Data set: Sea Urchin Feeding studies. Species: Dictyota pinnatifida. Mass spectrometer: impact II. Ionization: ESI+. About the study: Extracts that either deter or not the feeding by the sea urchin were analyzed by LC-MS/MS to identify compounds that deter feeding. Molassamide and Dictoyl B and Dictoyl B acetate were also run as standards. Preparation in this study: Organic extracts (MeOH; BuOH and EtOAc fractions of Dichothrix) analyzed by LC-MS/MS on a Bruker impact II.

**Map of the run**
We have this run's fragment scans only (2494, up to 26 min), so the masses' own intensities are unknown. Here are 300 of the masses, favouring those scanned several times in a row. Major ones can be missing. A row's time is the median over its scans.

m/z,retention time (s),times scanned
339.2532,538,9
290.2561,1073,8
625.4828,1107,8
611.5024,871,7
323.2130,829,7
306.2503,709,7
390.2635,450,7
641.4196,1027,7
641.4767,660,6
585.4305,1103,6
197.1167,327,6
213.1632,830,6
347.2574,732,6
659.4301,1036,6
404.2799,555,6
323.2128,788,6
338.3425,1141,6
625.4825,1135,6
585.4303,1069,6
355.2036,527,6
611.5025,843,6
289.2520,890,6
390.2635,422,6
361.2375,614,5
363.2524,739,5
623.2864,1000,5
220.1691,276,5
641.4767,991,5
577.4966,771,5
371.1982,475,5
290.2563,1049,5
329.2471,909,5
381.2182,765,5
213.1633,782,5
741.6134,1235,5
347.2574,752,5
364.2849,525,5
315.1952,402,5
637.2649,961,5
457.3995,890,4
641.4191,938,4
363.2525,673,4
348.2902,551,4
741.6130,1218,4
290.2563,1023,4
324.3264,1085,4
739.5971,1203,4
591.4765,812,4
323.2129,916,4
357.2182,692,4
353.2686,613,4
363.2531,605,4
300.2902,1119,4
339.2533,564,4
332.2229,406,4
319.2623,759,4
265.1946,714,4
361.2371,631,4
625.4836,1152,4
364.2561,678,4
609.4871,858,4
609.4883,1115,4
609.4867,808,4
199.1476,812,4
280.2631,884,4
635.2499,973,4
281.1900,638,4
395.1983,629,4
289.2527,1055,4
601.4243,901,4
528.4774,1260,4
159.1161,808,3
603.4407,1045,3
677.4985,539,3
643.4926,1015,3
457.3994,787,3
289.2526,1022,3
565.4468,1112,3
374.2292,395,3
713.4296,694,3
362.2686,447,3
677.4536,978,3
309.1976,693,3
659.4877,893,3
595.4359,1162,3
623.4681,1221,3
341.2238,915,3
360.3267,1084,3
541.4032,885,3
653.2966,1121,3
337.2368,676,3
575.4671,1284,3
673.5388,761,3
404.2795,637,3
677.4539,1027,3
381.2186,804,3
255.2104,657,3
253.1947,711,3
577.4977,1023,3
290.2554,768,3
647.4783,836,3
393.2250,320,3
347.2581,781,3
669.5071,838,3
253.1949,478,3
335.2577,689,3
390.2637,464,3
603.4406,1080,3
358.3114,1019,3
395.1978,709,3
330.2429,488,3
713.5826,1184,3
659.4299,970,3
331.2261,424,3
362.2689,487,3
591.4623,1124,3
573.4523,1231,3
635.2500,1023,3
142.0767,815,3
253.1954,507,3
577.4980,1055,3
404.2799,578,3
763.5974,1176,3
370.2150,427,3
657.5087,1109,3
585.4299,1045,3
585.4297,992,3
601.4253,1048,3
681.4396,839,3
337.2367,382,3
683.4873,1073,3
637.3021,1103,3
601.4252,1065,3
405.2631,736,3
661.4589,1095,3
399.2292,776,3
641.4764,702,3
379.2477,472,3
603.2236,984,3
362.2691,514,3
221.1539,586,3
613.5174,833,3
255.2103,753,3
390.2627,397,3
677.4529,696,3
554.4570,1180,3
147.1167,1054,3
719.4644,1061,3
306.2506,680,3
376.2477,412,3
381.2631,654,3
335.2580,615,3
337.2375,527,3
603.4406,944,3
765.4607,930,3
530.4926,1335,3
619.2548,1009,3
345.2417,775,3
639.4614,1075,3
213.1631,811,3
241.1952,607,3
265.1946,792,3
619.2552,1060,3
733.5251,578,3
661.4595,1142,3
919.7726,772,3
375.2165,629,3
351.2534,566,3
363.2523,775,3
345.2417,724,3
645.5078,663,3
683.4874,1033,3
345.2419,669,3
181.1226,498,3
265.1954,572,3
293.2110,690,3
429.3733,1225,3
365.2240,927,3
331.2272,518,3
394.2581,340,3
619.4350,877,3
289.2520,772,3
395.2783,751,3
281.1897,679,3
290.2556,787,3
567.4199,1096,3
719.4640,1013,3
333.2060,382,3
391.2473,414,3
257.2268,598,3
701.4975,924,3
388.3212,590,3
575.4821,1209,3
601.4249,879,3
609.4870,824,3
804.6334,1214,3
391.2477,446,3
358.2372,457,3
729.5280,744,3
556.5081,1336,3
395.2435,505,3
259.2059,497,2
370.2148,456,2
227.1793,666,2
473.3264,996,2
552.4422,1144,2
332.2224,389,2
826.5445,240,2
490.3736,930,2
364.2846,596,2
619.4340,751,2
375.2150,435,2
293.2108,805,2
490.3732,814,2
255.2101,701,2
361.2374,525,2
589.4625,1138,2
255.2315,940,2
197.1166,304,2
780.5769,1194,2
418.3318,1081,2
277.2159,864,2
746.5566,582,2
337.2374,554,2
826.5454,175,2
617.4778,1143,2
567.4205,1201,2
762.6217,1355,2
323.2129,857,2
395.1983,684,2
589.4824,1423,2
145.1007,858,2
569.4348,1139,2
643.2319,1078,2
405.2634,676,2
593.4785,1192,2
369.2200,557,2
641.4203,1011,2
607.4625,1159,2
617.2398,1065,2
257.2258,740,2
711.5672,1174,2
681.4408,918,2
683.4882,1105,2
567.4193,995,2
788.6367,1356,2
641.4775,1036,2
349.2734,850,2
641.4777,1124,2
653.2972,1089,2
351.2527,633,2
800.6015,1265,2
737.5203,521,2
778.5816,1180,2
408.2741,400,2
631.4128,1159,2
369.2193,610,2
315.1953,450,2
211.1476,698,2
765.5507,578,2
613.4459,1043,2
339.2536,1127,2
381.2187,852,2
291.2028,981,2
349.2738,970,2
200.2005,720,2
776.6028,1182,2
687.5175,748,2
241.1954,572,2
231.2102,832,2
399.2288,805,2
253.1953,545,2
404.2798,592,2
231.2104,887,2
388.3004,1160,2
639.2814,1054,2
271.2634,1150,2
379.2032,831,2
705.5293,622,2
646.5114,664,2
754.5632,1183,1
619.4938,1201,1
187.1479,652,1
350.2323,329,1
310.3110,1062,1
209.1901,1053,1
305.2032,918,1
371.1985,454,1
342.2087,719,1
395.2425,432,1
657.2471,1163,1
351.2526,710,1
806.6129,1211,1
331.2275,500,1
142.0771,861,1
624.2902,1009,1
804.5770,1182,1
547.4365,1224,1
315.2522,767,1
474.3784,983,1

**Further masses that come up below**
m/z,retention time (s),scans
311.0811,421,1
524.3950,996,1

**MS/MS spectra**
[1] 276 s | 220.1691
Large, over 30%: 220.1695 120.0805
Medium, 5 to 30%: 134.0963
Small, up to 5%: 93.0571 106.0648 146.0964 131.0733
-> C14H22NO+; most likely C14H21NO as [M+H]+. No structure assigned.

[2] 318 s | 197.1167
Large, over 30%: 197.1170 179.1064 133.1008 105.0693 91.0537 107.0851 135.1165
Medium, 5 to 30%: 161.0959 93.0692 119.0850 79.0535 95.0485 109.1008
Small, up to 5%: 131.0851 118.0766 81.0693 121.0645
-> The precursor loses H2O (water) to 179.1064. Loliolide, C11H16O3, [M+H]+, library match (level 2). SMILES C1C(O)CC2(C)OC(=O)C=C2C1(C)C

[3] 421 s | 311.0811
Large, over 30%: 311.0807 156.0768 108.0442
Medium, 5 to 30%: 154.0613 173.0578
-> Fragments: 156.0768 C6H10N3O2+, 154.0613 C6H8N3O2+, 108.0442 C6H6NO+. Likely Sulfadimethoxine, COc1cc(NS(=O)(=O)c2ccc(N)cc2)nc(OC)n1 (C12H14N4O4S, [M+H]+). Class: Benzene and substituted derivatives.
Candidates for C12H14N4O4S [M+H]+, with the chance of each:
Sulfadimethoxine, COc1cc(NS(=O)(=O)c2ccc(N)cc2)nc(OC)n1 0.81
Sulfadoxine, COc1ncnc(NS(=O)(=O)c2ccc(N)cc2)c1OC 0.10
sulphamoprine, COc1cc(OC)nc(NS(=O)(=O)c2ccc(N)cc2)n1 0.06
not listed 0.03

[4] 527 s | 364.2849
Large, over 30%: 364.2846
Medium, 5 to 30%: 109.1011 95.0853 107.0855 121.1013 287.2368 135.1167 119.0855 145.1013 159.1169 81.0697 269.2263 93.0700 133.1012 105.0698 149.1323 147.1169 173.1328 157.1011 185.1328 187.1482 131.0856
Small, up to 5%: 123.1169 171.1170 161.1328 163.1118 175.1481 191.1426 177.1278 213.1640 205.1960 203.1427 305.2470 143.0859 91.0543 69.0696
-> Assigned ions: 109.1011 C8H13+, 95.0853 C7H11+. C22H38NO3+; most likely C22H34O3 as [M+NH4]+. No structure assigned.

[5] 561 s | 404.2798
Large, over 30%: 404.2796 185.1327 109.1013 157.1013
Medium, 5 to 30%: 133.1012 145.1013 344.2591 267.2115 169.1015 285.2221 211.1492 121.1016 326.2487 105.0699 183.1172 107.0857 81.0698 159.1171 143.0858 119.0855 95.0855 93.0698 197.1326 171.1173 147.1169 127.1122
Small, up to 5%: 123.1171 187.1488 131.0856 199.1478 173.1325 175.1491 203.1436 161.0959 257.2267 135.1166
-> C24H38NO4+; most likely C24H37NO4 as [M+H]+. No structure assigned.

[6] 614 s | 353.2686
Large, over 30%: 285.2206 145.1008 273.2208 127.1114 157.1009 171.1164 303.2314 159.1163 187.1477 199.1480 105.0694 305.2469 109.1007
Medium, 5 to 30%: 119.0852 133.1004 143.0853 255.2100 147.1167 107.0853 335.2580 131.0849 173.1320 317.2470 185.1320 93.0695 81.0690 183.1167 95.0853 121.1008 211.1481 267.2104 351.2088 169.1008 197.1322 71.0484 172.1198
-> C21H37O4+; most likely C21H36O4 as [M+H]+. No structure assigned.

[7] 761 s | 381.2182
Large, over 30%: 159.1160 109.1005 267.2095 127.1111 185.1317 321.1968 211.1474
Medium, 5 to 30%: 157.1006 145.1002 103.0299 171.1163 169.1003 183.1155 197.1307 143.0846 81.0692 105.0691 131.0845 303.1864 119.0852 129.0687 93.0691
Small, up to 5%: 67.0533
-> Best formula C21H33O4P as [M+H]+; not identified further.

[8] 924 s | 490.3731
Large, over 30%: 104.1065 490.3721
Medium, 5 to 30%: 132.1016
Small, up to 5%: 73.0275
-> Tentatively LDGCC 16:0, CCCCCCCCCCCCCCCC(=O)OCC(O)COC(OCC[N+](C)(C)C)C(=O)[O-] or a related isomer (C26H51NO7, [M+H]+).
Candidates for C26H51NO7 [M+H]+, with the chance of each:
LDGCC 16:0, CCCCCCCCCCCCCCCC(=O)OCC(O)COC(OCC[N+](C)(C)C)C(=O)[O-] 0.42
not listed 0.58

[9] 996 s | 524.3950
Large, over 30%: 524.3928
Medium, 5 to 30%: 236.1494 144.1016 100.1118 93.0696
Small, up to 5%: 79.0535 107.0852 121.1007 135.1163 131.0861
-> Assigned product ions: 236.1494 C10H22NO5+, 144.1016 C7H14NO2+, 100.1118 C6H14N+, 93.0696 C7H9+. [M+H]+ of LDGTS 20:3, C30H53NO6 (rule-based lipid annotation).

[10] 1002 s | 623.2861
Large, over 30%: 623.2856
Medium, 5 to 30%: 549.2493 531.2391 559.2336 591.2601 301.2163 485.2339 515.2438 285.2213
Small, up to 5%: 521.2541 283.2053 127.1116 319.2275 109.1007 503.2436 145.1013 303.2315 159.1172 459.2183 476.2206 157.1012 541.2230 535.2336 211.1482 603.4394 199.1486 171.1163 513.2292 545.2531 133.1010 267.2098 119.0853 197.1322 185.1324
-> C36H39N4O6+; most likely C36H38N4O6 as [M+H]+. No structure assigned.

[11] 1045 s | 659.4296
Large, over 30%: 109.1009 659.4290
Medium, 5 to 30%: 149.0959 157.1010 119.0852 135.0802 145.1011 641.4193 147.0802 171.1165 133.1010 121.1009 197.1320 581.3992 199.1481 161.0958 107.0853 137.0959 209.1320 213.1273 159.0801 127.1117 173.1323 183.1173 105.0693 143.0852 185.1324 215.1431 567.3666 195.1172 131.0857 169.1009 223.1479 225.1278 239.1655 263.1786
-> Neutral formula C42H58O6 ([M+H]+); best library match Fucoxanthin, SMILES CC(=O)OC1CC(C)(C)C(=C=CC(C)=CC=CC(C)=CC=CC=C(C)C=CC=C(C)C(=O)CC23OC2(C)CC(O)CC3(C)C)C(C)(O)C1.

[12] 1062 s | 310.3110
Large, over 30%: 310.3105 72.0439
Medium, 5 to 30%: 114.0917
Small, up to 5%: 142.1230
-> Probably FA 18:1 amide of dimethylamine, C20H39NO, as [M+H]+.

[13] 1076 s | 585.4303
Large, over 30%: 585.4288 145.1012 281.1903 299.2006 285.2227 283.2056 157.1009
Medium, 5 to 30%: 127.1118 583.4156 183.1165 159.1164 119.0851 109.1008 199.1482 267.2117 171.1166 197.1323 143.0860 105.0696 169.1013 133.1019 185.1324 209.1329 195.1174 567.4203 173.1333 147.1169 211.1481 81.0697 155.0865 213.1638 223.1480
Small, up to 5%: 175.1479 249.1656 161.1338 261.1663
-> C40H57O3+; most likely C40H56O3 as [M+H]+. No structure assigned.
Candidates for C40H56O3 [M+H]+, with the chance of each:
capsanthin, CC(C=CC=C(C)C=CC(=O)C1(C)CC(O)CC1(C)C)=CC=CC=C(C)C=CC=C(C)C=CC1=C(C)CC(O)CC1(C)C 0.15
Lutein 5,6-epoxide, CC(C=CC=C(C)C=CC1C(C)=CC(O)CC1(C)C)=CC=CC=C(C)C=CC=C(C)C=CC12OC1(C)CC(O)CC2(C)C 0.14
Flavoxanthin, CC(C=CC=C(C)C=CC1C(C)=CC(O)CC1(C)C)=CC=CC=C(C)C=CC=C(C)C1C=C2C(C)(C)CC(O)CC2(C)O1 0.04
not listed 0.67

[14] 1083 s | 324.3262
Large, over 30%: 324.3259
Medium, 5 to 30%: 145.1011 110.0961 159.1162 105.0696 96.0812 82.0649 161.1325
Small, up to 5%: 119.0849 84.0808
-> Formula only (level 4): C21H41NO, [M+H]+.

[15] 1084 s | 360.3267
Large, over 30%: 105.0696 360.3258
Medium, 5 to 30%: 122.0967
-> C24H42NO+; most likely C24H41NO as [M+H]+. No structure assigned.

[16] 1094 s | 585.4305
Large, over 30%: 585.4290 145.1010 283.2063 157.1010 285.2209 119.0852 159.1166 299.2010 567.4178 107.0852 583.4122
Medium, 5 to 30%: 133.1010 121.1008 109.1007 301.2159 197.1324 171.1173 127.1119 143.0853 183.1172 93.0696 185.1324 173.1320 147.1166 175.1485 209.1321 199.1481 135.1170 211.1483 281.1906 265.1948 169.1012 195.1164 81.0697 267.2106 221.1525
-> Fragments: 567.4178 C40H55O2+, 299.2010 C20H27O2+, 285.2209 C20H29O+, 283.2063 C20H27O+, 119.0852 C9H11+, 107.0852 C8H11+. C40H57O3+; most likely C40H56O3 as [M+H]+. No structure assigned.
Candidates for C40H56O3 [M+H]+, with the chance of each:
capsanthin, CC(C=CC=C(C)C=CC(=O)C1(C)CC(O)CC1(C)C)=CC=CC=C(C)C=CC=C(C)C=CC1=C(C)CC(O)CC1(C)C 0.15
Lutein 5,6-epoxide, CC(C=CC=C(C)C=CC1C(C)=CC(O)CC1(C)C)=CC=CC=C(C)C=CC=C(C)C=CC12OC1(C)CC(O)CC2(C)C 0.14
Flavoxanthin, CC(C=CC=C(C)C=CC1C(C)=CC(O)CC1(C)C)=CC=CC=C(C)C=CC=C(C)C1C=C2C(C)(C)CC(O)CC2(C)O1 0.04
not listed 0.67

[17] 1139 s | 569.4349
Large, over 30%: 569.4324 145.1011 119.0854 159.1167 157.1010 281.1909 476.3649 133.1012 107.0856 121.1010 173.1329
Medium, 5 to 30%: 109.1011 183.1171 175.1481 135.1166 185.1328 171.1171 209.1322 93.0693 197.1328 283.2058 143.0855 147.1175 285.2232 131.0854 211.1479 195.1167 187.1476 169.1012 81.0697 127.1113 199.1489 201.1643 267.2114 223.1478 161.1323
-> Assigned product ions: 175.1481 C13H19+, 119.0854 C9H11+, 109.1011 C8H13+, 107.0856 C8H11+. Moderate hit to Zeaxanthin, CC(C=CC=C(C)C=CC1=C(C)CC(O)CC1(C)C)=CC=CC=C(C)C=CC=C(C)C=CC1=C(C)CC(O)CC1(C)C; C40H56O2 as [M+H]+. The formula is firmer than the structure.

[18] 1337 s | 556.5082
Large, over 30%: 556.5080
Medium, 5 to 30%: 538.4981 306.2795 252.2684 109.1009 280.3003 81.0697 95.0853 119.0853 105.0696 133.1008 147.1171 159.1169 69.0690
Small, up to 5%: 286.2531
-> Fragment formulas: 538.4981 C37H64NO+, 306.2795 C20H36NO+, 252.2684 C17H34N+. Probably Cer 37:4;O2, C37H67NO3, as [M+H-H2O]+.

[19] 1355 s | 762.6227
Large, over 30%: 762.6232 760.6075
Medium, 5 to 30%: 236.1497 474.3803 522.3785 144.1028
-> DGTS or DGTA betaine lipid; DGTS 36:3; C46H83NO7; [M+H]+.

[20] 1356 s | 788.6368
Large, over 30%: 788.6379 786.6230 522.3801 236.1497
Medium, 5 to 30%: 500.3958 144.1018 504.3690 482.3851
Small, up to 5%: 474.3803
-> Fragments: 522.3801 C30H52NO6+, 236.1497 C10H22NO5+. Level 3: DGTS 38:4 | C48H85NO7 | [M+H]+.

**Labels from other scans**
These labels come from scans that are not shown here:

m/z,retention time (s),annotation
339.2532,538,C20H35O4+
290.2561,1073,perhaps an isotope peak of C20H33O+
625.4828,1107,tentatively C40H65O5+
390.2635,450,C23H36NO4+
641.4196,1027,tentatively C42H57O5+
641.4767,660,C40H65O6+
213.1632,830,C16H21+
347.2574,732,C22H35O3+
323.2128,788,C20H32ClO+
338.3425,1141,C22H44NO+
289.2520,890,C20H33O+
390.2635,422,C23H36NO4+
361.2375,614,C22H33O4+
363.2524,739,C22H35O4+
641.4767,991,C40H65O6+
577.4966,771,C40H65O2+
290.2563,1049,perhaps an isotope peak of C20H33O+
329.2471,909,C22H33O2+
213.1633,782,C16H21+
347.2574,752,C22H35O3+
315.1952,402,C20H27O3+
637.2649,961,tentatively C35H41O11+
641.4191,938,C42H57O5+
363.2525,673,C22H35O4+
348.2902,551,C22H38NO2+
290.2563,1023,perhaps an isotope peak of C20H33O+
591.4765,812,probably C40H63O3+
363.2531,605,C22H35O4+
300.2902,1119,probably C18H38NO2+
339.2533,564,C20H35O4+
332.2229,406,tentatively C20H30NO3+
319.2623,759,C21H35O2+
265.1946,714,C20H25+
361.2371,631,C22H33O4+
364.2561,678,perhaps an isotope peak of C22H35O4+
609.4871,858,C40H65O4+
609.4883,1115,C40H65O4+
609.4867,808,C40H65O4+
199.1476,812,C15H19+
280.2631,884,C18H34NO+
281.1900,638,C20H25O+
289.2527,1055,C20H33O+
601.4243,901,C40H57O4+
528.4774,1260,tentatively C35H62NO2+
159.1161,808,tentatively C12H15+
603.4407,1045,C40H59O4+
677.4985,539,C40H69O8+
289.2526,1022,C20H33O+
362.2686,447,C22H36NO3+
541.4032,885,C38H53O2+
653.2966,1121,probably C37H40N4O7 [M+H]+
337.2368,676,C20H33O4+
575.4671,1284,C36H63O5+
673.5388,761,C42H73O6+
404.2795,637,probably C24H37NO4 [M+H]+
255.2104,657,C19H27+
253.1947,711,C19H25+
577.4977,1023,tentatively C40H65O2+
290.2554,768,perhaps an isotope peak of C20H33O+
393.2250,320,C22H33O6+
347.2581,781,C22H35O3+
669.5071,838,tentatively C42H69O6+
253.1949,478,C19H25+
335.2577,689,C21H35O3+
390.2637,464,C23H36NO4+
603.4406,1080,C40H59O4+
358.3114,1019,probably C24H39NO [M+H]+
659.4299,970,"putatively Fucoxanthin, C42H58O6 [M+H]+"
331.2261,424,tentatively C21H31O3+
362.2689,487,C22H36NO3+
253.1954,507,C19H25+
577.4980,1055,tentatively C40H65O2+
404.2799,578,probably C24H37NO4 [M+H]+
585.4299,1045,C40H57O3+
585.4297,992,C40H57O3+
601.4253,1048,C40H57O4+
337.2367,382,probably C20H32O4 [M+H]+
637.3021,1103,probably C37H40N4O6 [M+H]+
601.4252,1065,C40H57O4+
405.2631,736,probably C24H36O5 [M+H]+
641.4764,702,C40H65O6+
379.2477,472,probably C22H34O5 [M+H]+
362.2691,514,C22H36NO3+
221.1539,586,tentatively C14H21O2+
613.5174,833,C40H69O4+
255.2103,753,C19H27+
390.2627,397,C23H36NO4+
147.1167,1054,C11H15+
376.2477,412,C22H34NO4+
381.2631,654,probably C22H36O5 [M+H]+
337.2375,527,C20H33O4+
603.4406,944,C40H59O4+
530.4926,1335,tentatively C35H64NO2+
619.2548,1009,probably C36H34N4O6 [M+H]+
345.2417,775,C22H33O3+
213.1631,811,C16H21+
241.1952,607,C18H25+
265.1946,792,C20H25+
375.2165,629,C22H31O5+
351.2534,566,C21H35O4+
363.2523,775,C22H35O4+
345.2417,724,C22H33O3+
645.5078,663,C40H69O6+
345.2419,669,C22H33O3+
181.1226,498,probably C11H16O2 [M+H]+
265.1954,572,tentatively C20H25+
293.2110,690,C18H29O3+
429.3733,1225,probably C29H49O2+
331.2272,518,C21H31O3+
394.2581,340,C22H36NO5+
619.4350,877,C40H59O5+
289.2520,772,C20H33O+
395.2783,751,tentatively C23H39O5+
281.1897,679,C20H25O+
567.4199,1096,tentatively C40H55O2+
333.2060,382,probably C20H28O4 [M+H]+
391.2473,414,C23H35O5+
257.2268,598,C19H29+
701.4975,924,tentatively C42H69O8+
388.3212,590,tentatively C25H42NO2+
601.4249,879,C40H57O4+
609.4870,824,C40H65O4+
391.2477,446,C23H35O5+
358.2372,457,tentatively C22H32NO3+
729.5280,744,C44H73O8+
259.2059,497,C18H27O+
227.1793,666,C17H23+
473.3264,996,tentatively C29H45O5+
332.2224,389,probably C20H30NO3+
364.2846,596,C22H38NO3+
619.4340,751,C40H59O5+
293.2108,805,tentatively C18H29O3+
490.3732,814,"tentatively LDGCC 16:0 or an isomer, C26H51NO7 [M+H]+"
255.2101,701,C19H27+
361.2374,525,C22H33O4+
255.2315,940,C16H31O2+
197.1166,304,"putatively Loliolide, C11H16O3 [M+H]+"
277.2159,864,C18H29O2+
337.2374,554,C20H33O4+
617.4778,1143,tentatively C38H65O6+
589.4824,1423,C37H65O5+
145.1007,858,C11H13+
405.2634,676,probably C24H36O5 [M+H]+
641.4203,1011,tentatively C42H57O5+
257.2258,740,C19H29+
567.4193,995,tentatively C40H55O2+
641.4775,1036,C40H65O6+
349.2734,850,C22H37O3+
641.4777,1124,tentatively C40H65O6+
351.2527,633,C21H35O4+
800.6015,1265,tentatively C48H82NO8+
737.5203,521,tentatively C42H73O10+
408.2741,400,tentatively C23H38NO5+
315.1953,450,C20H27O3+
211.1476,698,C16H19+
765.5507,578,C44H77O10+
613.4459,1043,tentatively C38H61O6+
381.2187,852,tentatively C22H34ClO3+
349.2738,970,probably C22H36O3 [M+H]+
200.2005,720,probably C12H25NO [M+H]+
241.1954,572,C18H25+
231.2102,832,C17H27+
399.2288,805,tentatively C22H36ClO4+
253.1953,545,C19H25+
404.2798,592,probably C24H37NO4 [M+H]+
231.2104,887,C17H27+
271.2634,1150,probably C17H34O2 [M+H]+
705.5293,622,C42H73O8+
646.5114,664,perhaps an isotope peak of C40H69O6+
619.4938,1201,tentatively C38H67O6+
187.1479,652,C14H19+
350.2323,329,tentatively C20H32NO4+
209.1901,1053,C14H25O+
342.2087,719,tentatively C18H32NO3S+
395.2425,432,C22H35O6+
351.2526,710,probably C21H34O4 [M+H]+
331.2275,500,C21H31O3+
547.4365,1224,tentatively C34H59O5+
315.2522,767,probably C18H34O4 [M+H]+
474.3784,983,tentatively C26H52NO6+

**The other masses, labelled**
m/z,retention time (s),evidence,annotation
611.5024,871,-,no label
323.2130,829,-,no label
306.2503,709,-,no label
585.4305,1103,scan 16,probably C40H56O3 [M+H]+
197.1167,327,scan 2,"putatively Loliolide, C11H16O3 [M+H]+"
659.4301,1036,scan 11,"putatively Fucoxanthin, C42H58O6 [M+H]+"
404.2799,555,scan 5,probably C24H37NO4 [M+H]+
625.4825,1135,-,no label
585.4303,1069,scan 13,probably C40H56O3 [M+H]+
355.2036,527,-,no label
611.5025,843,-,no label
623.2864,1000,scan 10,probably C36H38N4O6 [M+H]+
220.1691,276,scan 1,probably C14H21NO [M+H]+
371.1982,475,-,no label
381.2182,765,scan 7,probably C21H33O4P [M+H]+
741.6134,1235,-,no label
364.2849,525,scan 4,probably C22H34O3 [M+NH4]+
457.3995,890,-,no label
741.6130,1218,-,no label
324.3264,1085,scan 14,probably C21H41NO [M+H]+
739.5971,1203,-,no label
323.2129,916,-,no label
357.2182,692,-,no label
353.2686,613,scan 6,probably C21H36O4 [M+H]+
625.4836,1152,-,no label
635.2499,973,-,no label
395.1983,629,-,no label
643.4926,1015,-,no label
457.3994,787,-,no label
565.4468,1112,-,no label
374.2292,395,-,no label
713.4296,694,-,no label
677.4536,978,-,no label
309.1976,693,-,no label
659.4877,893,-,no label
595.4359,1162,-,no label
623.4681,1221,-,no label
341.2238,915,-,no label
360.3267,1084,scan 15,probably C24H41NO [M+H]+
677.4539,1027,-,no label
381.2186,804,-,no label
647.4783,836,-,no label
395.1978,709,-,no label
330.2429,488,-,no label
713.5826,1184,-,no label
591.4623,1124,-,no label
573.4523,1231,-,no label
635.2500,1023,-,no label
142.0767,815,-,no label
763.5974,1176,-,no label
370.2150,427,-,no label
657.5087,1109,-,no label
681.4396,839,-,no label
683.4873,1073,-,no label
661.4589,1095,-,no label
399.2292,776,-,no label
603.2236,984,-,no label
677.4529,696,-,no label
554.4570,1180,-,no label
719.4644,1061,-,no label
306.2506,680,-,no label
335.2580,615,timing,probably [M+H-H2O]+ of the molecule that gives 353.2686 (C21H36O4)
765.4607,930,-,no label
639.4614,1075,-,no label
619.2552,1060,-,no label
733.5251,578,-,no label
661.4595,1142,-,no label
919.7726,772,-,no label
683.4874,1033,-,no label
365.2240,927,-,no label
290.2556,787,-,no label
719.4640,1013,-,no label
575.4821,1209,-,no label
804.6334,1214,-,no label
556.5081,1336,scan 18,"likely Cer 37:4;O2, C37H67NO3 [M+H-H2O]+"
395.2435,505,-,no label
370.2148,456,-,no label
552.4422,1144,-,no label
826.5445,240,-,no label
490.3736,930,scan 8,"tentatively LDGCC 16:0 or an isomer, C26H51NO7 [M+H]+"
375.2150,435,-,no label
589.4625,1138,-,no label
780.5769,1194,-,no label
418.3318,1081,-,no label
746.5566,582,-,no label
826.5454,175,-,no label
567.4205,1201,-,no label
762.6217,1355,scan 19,"DGTS 36:3, C46H83NO7 [M+H]+"
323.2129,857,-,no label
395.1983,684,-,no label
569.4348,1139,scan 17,"tentatively Zeaxanthin or an isomer, C40H56O2 [M+H]+"
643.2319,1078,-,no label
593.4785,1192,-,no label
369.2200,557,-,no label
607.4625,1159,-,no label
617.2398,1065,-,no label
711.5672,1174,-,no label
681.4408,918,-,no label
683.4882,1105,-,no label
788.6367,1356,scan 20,"DGTS 38:4, C48H85NO7 [M+H]+"
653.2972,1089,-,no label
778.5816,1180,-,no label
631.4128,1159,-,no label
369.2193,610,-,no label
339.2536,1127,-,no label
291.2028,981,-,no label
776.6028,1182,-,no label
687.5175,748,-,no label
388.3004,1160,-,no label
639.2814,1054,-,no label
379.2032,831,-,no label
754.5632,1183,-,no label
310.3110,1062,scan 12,"likely FA 18:1 amide of dimethylamine, C20H39NO [M+H]+, usually a lab contaminant"
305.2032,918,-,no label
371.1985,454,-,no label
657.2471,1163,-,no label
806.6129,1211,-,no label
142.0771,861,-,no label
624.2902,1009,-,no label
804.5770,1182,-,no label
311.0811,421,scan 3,"likely Sulfadimethoxine, C12H14N4O4S [M+H]+, often an added standard"
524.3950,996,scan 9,"LDGTS 20:3, C30H53NO6 [M+H]+"

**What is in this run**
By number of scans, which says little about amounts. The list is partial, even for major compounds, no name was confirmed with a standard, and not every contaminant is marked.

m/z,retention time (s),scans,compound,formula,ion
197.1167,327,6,putatively Loliolide,C11H16O3,[M+H]+
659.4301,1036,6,putatively Fucoxanthin,C42H58O6,[M+H]+
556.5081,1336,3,likely Cer 37:4;O2,C37H67NO3,[M+H-H2O]+
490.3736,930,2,tentatively LDGCC 16:0 or an isomer,C26H51NO7,[M+H]+
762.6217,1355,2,DGTS 36:3,C46H83NO7,[M+H]+
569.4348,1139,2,tentatively Zeaxanthin or an isomer,C40H56O2,[M+H]+
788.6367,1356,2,DGTS 38:4,C48H85NO7,[M+H]+
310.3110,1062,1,"likely FA 18:1 amide of dimethylamine, usually a lab contaminant",C20H39NO,[M+H]+
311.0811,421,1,"likely Sulfadimethoxine, often an added standard",C12H14N4O4S,[M+H]+
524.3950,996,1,LDGTS 20:3,C30H53NO6,[M+H]+